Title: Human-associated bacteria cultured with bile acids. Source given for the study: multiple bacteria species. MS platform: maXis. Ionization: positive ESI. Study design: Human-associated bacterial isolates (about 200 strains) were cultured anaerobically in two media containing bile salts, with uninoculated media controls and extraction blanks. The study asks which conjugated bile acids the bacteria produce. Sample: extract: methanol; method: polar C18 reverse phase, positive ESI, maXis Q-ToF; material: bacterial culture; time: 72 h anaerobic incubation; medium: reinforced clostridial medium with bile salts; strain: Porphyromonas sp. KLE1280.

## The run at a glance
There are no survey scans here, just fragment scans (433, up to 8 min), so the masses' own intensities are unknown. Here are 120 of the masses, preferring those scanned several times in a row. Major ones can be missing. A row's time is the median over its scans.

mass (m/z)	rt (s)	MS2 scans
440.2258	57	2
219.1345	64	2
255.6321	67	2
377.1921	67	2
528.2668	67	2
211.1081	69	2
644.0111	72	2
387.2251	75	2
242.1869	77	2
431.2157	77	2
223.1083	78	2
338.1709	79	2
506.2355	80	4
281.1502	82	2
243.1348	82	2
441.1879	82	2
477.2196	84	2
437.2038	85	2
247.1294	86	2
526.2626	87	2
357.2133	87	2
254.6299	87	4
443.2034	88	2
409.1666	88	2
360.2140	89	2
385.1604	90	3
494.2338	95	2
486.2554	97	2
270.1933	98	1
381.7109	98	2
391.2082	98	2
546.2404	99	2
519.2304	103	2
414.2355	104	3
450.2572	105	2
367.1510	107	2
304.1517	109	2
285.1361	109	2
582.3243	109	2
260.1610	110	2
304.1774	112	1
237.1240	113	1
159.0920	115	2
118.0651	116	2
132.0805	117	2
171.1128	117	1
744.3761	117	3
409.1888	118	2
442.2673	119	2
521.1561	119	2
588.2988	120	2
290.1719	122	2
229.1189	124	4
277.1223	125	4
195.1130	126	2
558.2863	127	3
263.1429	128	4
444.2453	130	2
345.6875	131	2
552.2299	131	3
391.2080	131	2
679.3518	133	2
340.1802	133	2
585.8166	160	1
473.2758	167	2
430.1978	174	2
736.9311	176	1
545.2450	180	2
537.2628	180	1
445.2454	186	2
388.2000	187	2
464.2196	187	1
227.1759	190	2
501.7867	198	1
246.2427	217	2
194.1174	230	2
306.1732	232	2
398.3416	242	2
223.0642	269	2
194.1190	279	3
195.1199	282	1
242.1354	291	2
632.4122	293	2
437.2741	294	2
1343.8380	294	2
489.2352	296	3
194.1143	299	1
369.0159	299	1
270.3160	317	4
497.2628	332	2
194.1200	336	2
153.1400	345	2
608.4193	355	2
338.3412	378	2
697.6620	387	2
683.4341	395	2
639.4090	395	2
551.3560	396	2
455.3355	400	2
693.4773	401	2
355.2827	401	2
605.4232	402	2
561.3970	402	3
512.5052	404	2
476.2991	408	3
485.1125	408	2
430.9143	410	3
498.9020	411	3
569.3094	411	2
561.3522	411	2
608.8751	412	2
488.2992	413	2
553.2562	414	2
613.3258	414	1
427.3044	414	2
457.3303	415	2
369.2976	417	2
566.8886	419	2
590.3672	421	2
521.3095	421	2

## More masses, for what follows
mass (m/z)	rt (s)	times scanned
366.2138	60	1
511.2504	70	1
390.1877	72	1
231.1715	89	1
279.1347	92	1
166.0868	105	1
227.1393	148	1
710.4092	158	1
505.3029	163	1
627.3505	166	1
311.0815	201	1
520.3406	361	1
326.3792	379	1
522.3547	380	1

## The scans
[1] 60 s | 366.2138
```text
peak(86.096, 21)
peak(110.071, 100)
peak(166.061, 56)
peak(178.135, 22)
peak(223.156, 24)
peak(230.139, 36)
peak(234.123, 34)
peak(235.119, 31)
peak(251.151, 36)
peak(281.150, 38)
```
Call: [M+H]+ of C17H27N5O4; a weak lead is CCC(C)C(N)C(=O)NC(Cc1cnc[nH]1)C(=O)N1CCCC1C(=O)O or something close to it. (p = 0.52).
Peak formulas, by exact mass:
281.150 C14H21N2O4+
251.151 C12H19N4O2+
235.119 C11H15N4O2+
234.123 C12H16N3O2+
223.156 C11H19N4O+
178.135 C10H16N3+
166.061 C7H8N3O2+
110.071 C5H8N3+
86.096 C5H12N+

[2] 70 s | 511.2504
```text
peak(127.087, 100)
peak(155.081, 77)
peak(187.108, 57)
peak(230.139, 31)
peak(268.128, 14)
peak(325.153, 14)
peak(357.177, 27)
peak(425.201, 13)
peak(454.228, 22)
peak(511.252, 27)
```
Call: [M+H]+ of C22H34N6O8; a weak lead is CC(NC(=O)C1CCCN1C(=O)CNC(=O)C1CC(O)CN1C(=O)C1CCCN1C(=O)CN)C(=O)O or something close to it. (p = 0.69). Likely class: Polypeptides.
Peak formulas, by exact mass:
511.252 C22H35N6O8+ (precursor)
454.228 C20H32N5O7+
425.201 C19H29N4O7+
357.177 C15H25N4O6+
325.153 C16H23NO6+•
187.108 C8H15N2O3+
155.081 C7H11N2O2+
127.087 C6H11N2O+

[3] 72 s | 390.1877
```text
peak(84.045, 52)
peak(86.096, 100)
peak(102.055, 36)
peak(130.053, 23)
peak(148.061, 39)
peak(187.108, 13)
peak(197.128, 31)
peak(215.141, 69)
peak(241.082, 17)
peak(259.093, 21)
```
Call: [M+H]+ of C16H27N3O8; a weak lead is Glu-Leu-Glu, CC(C)CC(NC(=O)C(N)CCC(=O)O)C(=O)NC(CCC(=O)O)C(=O)O or something close to it. (p = 0.59). Likely class: Polypeptides.
Peak formulas, by exact mass:
259.093 C10H15N2O6+
241.082 C10H13N2O5+
215.141 C13H17N3+•
197.128 C10H17N2O2+
187.108 C8H15N2O3+
148.061 C5H10NO4+
130.053 C8H6N2+•
102.055 C4H8NO2+
86.096 C5H12N+
84.045 C4H6NO+

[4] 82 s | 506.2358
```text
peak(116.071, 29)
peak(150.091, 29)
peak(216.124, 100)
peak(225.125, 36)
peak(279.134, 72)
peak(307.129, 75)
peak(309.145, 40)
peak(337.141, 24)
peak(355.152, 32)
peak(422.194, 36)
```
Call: Likely formula C21H35N3O11 ([M+H]+, ion C21H36N3O11+). (p = 0.75).
Peak formulas, by exact mass:
422.194 C20H28N3O7+
355.152 C16H23N2O7+
309.145 C15H21N2O5+
279.134 C14H19N2O4+
225.125 C14H15N3+•
216.124 C10H18NO4+
150.091 C9H12NO+
116.071 C5H10NO2+
Possible structures for C21H35N3O11 [M+H]+ (probability):
CC(C)C(NCC(=O)C(O)C(O)C(O)CO)C(=O)NC(CCC(=O)O)C(=O)N1CCCC1C(=O)O (in silico) (13%)
none of these (87%)

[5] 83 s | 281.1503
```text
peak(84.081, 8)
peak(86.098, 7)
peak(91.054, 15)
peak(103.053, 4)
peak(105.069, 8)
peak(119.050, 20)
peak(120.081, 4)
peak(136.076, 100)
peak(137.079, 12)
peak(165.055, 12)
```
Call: [M+H]+ of C14H20N2O4. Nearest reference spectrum Tyrosyl-Valine, CC(C)C(NC(=O)C(N)Cc1ccc(O)cc1)C(=O)O; the fit is partial, so an isomer is as likely.
Peak formulas, by exact mass:
136.076 C8H10NO+
120.081 C8H10N+
119.050 C8H7O+
91.054 C7H7+
84.081 C5H10N+

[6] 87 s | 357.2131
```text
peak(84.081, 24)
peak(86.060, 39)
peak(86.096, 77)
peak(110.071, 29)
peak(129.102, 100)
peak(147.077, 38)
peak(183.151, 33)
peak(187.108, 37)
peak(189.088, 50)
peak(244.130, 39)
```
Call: [M+H]+ of C16H28N4O5; a weak lead is Ile-Pro-Gln, CCC(C)C(N)C(=O)N1CCCC1C(=O)NC(CCC(N)=O)C(=O)O or something close to it. A better scan would help confirm this. (p = 0.52).
Peak formulas, by exact mass:
244.130 C10H18N3O4+
187.108 C8H15N2O3+
147.077 C5H11N2O3+
129.102 C6H13N2O+
110.071 C5H8N3+
86.096 C5H12N+
86.060 C4H8NO+
84.081 C5H10N+
Possible structures for C16H28N4O5 [M+H]+ (probability):
Ile-Pro-Gln, CCC(C)C(N)C(=O)N1CCCC1C(=O)NC(CCC(N)=O)C(=O)O (35%)
Leu-Pro-Gln, CC(C)CC(N)C(=O)N1CCCC1C(=O)NC(CCC(N)=O)C(=O)O (18%)
none of these (47%)

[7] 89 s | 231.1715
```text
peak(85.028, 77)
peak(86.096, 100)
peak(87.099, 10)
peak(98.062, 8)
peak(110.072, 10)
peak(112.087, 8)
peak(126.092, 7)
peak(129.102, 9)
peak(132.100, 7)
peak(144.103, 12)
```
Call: [M+H]+ of C11H22N2O3; a weak lead is ValylIsoleucine, CCC(C)C(NC(=O)C(N)C(C)C)C(=O)O or something close to it. (p = 0.57). Likely class: Carboxylic acids and derivatives. A better scan would help confirm this.
Peak formulas, by exact mass:
129.102 C6H13N2O+
126.092 C7H12NO+
86.096 C5H12N+
85.028 C4H5O2+

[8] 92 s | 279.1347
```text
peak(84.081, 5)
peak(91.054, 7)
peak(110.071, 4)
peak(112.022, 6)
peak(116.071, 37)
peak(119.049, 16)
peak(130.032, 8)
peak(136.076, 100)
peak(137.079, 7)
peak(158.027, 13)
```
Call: Level 3: C14H18N2O4 | [M+H]+ | tyrosyl-proline or isomer | NC(Cc1ccc(O)cc1)C(=O)N1CCCC1C(=O)O.
Peak formulas, by exact mass:
136.076 C8H10NO+
119.049 C8H7O+
116.071 C5H10NO2+
91.054 C7H7+
84.081 C5H10N+

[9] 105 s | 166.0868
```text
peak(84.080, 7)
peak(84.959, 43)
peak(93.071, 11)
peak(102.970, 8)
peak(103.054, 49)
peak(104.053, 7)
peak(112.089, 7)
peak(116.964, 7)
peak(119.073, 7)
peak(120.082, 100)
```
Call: Likely Phenylalanine, NC(Cc1ccccc1)C(=O)O (C9H11NO2, [M+H]+). A better scan would help confirm this. (p = 0.77).
Peak formulas, by exact mass:
120.082 C8H10N+ phenylalanine immonium
103.054 C8H7+
84.080 C5H10N+
Possible structures for C9H11NO2 [M+H]+ (probability):
Phenylalanine, NC(Cc1ccccc1)C(=O)O (77%)
none of these (23%)

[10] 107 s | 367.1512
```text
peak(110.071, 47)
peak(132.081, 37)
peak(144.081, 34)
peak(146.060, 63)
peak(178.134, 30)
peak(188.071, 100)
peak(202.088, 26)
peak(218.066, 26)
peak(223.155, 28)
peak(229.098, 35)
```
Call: [M+H]+ of C17H22N2O7; a weak lead is 1-beta-D-Glucopyranosyl-L-tryptophan, NC(Cc1cn(C2OC(CO)C(O)C(O)C2O)c2ccccc12)C(=O)O or something close to it. (p = 0.67).
Peak formulas, by exact mass:
229.098 C13H13N2O2+
218.066 C8H12NO6+
188.071 C11H10NO2+
178.134 C12H18O+•
146.060 C9H8NO+
144.081 C10H10N+
132.081 C9H10N+
Possible structures for C17H22N2O7 [M+H]+ (probability):
1-beta-D-Glucopyranosyl-L-tryptophan, NC(Cc1cn(C2OC(CO)C(O)C(O)C2O)c2ccccc12)C(=O)O (15%)
Tryptophan 2-C-mannoside, NC(Cc1c(C2OC(CO)C(O)C(O)C2O)[nH]c2ccccc12)C(=O)O (5%)
none of these (80%)

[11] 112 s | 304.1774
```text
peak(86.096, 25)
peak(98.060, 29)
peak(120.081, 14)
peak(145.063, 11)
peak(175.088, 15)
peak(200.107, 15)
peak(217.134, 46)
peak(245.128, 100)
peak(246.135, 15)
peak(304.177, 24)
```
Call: Likely N=C(N)NCCCC1NC(=O)C(Cc2ccccc2)NC1=O or a close isomer (C15H21N5O2, [M+H]+). (p = 0.74). Likely class: Carboxylic acids and derivatives.
Peak formulas, by exact mass:
304.177 C15H22N5O2+ (precursor)
245.128 C14H17N2O2+
217.134 C13H17N2O+
200.107 C13H14NO+
175.088 C10H11N2O+
145.063 C8H7N3+•
120.081 C8H10N+
98.060 C5H8NO+
86.096 C5H12N+

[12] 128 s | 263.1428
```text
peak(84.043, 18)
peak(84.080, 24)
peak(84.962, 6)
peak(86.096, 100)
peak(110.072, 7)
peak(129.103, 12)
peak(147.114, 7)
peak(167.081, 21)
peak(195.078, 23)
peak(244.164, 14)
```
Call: Likely formula C11H22N2O3S ([M+H]+, ion C11H23N2O3S+). (p = 0.91). Likely class: Carboxylic acids and derivatives.
Peak formulas, by exact mass:
167.081 C8H11N2O2+
86.096 C5H12N+
84.080 C5H10N+
84.043 C4H6NO+

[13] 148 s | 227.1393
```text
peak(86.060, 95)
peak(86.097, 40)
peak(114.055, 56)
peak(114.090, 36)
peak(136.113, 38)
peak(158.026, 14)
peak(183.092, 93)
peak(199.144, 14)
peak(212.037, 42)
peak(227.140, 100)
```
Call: Likely cyclo(L-Leu-L-4-Hyp), CC(C)CC1NC(=O)C2CC(O)CN2C1=O or a close isomer (C11H18N2O3, [M+H]+). (p = 0.81). Likely class: Carboxylic acids and derivatives.
Peak formulas, by exact mass:
227.140 C11H19N2O3+ (precursor)
199.144 C10H19N2O2+
136.113 C9H14N+
114.055 C5H8NO2+
86.097 C5H12N+
86.060 C4H8NO+
Possible structures for C11H18N2O3 [M+H]+ (probability):
cyclo(L-Leu-L-4-Hyp), CC(C)CC1NC(=O)C2CC(O)CN2C1=O (25%)
CC(C)CC1NC(=O)C2C(O)CCN2C1=O (13%)
CCC(C)C1NC(=O)C2CC(O)CN2C1=O (5%)
none of these (57%)

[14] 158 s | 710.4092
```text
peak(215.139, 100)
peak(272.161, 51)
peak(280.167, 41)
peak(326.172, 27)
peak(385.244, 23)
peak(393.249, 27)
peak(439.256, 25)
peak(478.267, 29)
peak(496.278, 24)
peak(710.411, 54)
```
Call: [M+H]+ of C33H55N7O10; a weak lead is CC(C)CC(NC(=O)C(NC(=O)C1CCCN1C(=O)C(N)CCC(=O)O)C(C)C)C(=O)NCC(=O)N1CCCC1C(=O)NC(C(=O)O)C(C)C or something close to it. (p = 0.51). Likely class: Polypeptides.
Peak formulas, by exact mass:
710.411 C33H56N7O10+ (precursor)
496.278 C23H38N5O7+
280.167 C14H22N3O3+
215.139 C10H19N2O3+

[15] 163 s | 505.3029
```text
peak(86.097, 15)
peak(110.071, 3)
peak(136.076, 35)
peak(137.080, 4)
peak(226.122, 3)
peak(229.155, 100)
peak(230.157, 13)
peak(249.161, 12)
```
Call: [M+H]+ of C26H40N4O6; a weak lead is CCC(C)C(NC(=O)C1CCCN1C(=O)C(NC(=O)C(N)Cc1ccc(O)cc1)C(C)CC)C(=O)O or something close to it. (p = 0.53).
Peak formulas, by exact mass:
249.161 C14H21N2O2+
229.155 C11H21N2O3+
136.076 C8H10NO+
86.097 C5H12N+
Possible structures for C26H40N4O6 [M+H]+ (probability):
CCC(C)C(NC(=O)C1CCCN1C(=O)C(NC(=O)C(N)Cc1ccc(O)cc1)C(C)CC)C(=O)O (38%)
CCC(C)C(NC(=O)C1CCCN1C(=O)C(CC(C)C)NC(=O)C(N)Cc1ccc(O)cc1)C(=O)O (in silico) (3%)
CCC(C)C(NC(=O)C(N)Cc1ccc(O)cc1)C(=O)N1CCCC1C(=O)NC(CC(C)C)C(=O)O (in silico) (3%)
none of these (56%)

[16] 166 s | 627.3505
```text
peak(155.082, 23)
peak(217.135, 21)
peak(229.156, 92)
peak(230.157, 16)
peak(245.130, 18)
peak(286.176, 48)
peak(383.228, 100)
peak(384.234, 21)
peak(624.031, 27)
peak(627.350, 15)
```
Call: [M+H]+ of C32H46N6O7; a weak lead is Isoleucine, L-prolyl-phenylalanyl-prolylglycyl-prolyl-, CCC(C)C(NC(=O)C1CCCN1C(=O)CNC(=O)C1CCCN1C(=O)C(Cc1ccccc1)NC(=O)C1CCCN1)C(=O)O or something close to it. (p = 0.70). Likely class: Polypeptides.
Peak formulas, by exact mass:
627.350 C32H47N6O7+ (precursor)
383.228 C18H31N4O5+
286.176 C13H24N3O4+
229.156 C11H21N2O3+
217.135 C13H17N2O+
155.082 C7H11N2O2+

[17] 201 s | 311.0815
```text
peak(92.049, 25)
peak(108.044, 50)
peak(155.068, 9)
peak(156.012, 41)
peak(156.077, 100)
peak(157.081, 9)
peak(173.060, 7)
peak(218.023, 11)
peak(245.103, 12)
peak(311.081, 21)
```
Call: Likely Sulfadimethoxine, COc1cc(NS(=O)(=O)c2ccc(N)cc2)nc(OC)n1 (C12H14N4O4S, [M+H]+). (p = 0.79). Likely class: Benzene and substituted derivatives.
Peak formulas, by exact mass:
311.081 C12H15N4O4S+ (precursor)
245.103 C12H13N4O2+
218.023 C6H8N3O4S+ from *S(=O)(=O)Nc1cc(OC)nc(OC)n1
156.077 C6H10N3O2+ from *Nc1cc(OC)nc(OC)n1
156.012 C6H6NO2S+ from *S(=O)(=O)c1ccc(N)cc1
108.044 C6H6NO+
92.049 C6H6N+ from *c1ccc(N)cc1
Possible structures for C12H14N4O4S [M+H]+ (probability):
Sulfadimethoxine, COc1cc(NS(=O)(=O)c2ccc(N)cc2)nc(OC)n1 (79%)
sulphamoprine, COc1cc(OC)nc(NS(=O)(=O)c2ccc(N)cc2)n1 (9%)
Sulfadoxine, COc1ncnc(NS(=O)(=O)c2ccc(N)cc2)c1OC (5%)
none of these (7%)

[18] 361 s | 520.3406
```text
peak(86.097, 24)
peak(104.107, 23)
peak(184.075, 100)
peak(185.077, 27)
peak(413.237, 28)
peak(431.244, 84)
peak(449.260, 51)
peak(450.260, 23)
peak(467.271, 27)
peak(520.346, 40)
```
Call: Level 3: LPC 18:2 | C26H50NO7P | [M+H]+. Double-bond position and branching are not determined.
Peak formulas, by exact mass:
520.346 C26H51NO7P+ (precursor)
450.260 C21H41NO7P+
431.244 C21H38NO6P+•
184.075 C12H10NO+
104.107 C5H14NO+
86.097 C5H12N+

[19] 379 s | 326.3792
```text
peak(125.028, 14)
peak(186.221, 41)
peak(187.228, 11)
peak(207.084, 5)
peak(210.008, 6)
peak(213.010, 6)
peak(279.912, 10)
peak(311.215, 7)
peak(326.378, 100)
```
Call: [M]+ of C22H48N; a weak lead is Didecyl-dimethylammonium, CCCCCCCCCC[N+](C)(C)CCCCCCCCCC or something close to it.

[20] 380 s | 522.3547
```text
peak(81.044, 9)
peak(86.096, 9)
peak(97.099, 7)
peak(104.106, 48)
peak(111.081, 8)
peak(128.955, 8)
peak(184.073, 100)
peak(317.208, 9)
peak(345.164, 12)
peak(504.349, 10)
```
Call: Lipid: LPC 18:1 (C26H52NO7P, [M+H]+).
Peak formulas, by exact mass:
184.073 C5H15NO4P+
111.081 C7H11O+
104.106 C5H14NO+
86.096 C5H12N+

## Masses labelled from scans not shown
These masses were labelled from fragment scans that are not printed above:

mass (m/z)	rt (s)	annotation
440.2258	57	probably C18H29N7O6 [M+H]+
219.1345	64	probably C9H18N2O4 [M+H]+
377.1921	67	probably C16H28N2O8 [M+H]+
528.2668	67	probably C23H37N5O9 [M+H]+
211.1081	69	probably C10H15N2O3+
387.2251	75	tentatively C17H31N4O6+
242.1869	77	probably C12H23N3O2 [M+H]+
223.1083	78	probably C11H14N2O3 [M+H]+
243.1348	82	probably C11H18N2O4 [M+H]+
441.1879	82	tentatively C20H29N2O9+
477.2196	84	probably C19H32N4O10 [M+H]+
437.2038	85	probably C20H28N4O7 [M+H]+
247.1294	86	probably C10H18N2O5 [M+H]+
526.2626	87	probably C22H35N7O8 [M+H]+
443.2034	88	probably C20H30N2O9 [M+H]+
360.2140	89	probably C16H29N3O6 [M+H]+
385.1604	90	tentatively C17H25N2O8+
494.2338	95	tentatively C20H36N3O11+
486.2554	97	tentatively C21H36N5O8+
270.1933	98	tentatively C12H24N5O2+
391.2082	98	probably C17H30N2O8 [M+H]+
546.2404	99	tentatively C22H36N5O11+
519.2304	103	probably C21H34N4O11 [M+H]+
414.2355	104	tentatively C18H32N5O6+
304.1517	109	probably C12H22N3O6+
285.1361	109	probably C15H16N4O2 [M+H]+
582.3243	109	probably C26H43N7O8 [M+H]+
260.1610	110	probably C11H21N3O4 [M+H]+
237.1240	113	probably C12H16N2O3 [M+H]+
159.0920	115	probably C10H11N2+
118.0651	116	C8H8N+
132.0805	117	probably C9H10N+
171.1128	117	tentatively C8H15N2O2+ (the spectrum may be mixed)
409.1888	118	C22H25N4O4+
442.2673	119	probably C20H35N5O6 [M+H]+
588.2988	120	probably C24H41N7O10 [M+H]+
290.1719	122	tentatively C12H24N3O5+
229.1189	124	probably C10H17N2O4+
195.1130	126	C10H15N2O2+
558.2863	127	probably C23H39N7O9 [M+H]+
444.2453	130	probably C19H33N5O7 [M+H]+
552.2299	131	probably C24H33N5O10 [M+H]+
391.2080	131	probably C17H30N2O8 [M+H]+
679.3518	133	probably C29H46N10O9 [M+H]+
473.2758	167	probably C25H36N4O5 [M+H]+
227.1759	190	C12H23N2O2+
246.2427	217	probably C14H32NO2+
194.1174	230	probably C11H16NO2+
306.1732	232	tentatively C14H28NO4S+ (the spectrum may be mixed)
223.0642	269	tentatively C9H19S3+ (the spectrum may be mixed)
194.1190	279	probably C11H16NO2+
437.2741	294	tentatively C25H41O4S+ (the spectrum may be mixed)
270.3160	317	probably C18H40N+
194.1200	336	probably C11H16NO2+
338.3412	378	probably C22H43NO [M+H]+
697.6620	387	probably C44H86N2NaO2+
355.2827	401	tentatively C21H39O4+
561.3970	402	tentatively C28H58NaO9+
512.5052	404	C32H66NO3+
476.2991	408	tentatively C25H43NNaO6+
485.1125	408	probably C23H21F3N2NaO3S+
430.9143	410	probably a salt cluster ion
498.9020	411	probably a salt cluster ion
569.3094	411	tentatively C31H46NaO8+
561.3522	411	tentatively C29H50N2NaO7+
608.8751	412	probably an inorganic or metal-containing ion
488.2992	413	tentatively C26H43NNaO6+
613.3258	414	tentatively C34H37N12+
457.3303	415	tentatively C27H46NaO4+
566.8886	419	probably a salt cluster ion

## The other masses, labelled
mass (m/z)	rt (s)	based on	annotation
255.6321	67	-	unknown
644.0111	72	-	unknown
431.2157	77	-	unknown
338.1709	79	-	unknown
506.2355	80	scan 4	probably C21H35N3O11 [M+H]+
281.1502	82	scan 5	tentatively Tyrosyl-Valine or an isomer, C14H20N2O4 [M+H]+
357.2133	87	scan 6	tentatively Ile-Pro-Gln or an isomer, C16H28N4O5 [M+H]+
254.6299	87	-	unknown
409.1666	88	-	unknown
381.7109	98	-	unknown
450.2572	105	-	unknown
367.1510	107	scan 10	tentatively 1-beta-D-Glucopyranosyl-L-tryptophan or an isomer, C17H22N2O7 [M+H]+
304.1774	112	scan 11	likely N=C(N)NCCCC1NC(=O)C(Cc2ccccc2)NC1=O or an isomer, C15H21N5O2 [M+H]+
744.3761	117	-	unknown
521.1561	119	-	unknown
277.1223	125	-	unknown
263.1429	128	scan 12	probably C11H22N2O3S [M+H]+
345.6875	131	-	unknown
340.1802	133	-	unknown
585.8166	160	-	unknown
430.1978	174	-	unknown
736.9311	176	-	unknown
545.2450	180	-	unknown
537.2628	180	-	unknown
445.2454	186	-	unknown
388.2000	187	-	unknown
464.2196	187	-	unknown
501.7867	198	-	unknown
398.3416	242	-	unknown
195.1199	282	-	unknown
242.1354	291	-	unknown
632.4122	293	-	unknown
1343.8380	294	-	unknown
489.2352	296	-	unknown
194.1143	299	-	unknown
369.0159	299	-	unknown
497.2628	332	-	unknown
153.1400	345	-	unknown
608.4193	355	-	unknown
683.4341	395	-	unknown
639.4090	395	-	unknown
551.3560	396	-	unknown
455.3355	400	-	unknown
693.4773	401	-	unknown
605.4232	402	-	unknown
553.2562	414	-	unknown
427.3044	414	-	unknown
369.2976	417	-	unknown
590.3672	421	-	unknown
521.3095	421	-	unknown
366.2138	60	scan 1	tentatively CCC(C)C(N)C(=O)NC(Cc1cnc[nH]1)C(=O)N1CCCC1C(=O)O or an isomer, C17H27N5O4 [M+H]+
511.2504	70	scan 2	tentatively CC(NC(=O)C1CCCN1C(=O)CNC(=O)C1CC(O)CN1C(=O)C1CCCN1C(=O)CN)C(=O)O or an isomer, C22H34N6O8 [M+H]+
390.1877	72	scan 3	tentatively Glu-Leu-Glu or an isomer, C16H27N3O8 [M+H]+
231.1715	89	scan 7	tentatively ValylIsoleucine or an isomer, C11H22N2O3 [M+H]+
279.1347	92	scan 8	tentatively tyrosyl-proline or an isomer, C14H18N2O4 [M+H]+
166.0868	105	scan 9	likely Phenylalanine, C9H11NO2 [M+H]+
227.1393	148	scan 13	likely cyclo(L-Leu-L-4-Hyp) or an isomer, C11H18N2O3 [M+H]+
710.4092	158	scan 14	tentatively CC(C)CC(NC(=O)C(NC(=O)C1CCCN1C(=O)C(N)CCC(=O)O)C(C)C)C(=O)NCC(=O)N1CCCC1C(=O)NC(C(=O)O)C(C)C or an isomer, C33H55N7O10 [M+H]+
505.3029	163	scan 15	tentatively CCC(C)C(NC(=O)C1CCCN1C(=O)C(NC(=O)C(N)Cc1ccc(O)cc1)C(C)CC)C(=O)O or an isomer, C26H40N4O6 [M+H]+
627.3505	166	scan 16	tentatively Isoleucine, L-prolyl-phenylalanyl-prolylglycyl-prolyl- or an isomer, C32H46N6O7 [M+H]+
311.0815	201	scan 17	likely Sulfadimethoxine, C12H14N4O4S [M+H]+, often an added standard
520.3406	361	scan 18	LPC 18:2, C26H50NO7P [M+H]+
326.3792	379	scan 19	tentatively Didecyl-dimethylammonium or an isomer, C22H48N [M]+, usually a lab contaminant
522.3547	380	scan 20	LPC 18:1, C26H52NO7P [M+H]+

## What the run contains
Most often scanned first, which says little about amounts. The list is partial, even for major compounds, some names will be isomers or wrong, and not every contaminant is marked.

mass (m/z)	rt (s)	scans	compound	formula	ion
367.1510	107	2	tentatively 1-beta-D-Glucopyranosyl-L-tryptophan or an isomer	C17H22N2O7	[M+H]+
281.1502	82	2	tentatively Tyrosyl-Valine or an isomer	C14H20N2O4	[M+H]+
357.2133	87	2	tentatively Ile-Pro-Gln or an isomer	C16H28N4O5	[M+H]+
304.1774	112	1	likely N=C(N)NCCCC1NC(=O)C(Cc2ccccc2)NC1=O or an isomer	C15H21N5O2	[M+H]+
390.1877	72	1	tentatively Glu-Leu-Glu or an isomer	C16H27N3O8	[M+H]+
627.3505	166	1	tentatively Isoleucine, L-prolyl-phenylalanyl-prolylglycyl-prolyl- or an isomer	C32H46N6O7	[M+H]+
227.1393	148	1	likely cyclo(L-Leu-L-4-Hyp) or an isomer	C11H18N2O3	[M+H]+
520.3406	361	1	LPC 18:2	C26H50NO7P	[M+H]+
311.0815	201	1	likely Sulfadimethoxine, often an added standard	C12H14N4O4S	[M+H]+
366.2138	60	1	tentatively CCC(C)C(N)C(=O)NC(Cc1cnc[nH]1)C(=O)N1CCCC1C(=O)O or an isomer	C17H27N5O4	[M+H]+
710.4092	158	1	tentatively CC(C)CC(NC(=O)C(NC(=O)C1CCCN1C(=O)C(N)CCC(=O)O)C(C)C)C(=O)NCC(=O)N1CCCC1C(=O)NC(C(=O)O)C(C)C or an isomer	C33H55N7O10	[M+H]+
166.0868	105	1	likely Phenylalanine	C9H11NO2	[M+H]+
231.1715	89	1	tentatively ValylIsoleucine or an isomer	C11H22N2O3	[M+H]+
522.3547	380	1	LPC 18:1	C26H52NO7P	[M+H]+
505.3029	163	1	tentatively CCC(C)C(NC(=O)C1CCCN1C(=O)C(NC(=O)C(N)Cc1ccc(O)cc1)C(C)CC)C(=O)O or an isomer	C26H40N4O6	[M+H]+
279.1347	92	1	tentatively tyrosyl-proline or an isomer	C14H18N2O4	[M+H]+
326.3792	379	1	tentatively Didecyl-dimethylammonium or an isomer, usually a lab contaminant	C22H48N	[M]+
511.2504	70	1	tentatively CC(NC(=O)C1CCCN1C(=O)CNC(=O)C1CC(O)CN1C(=O)C1CCCN1C(=O)CN)C(=O)O or an isomer	C22H34N6O8	[M+H]+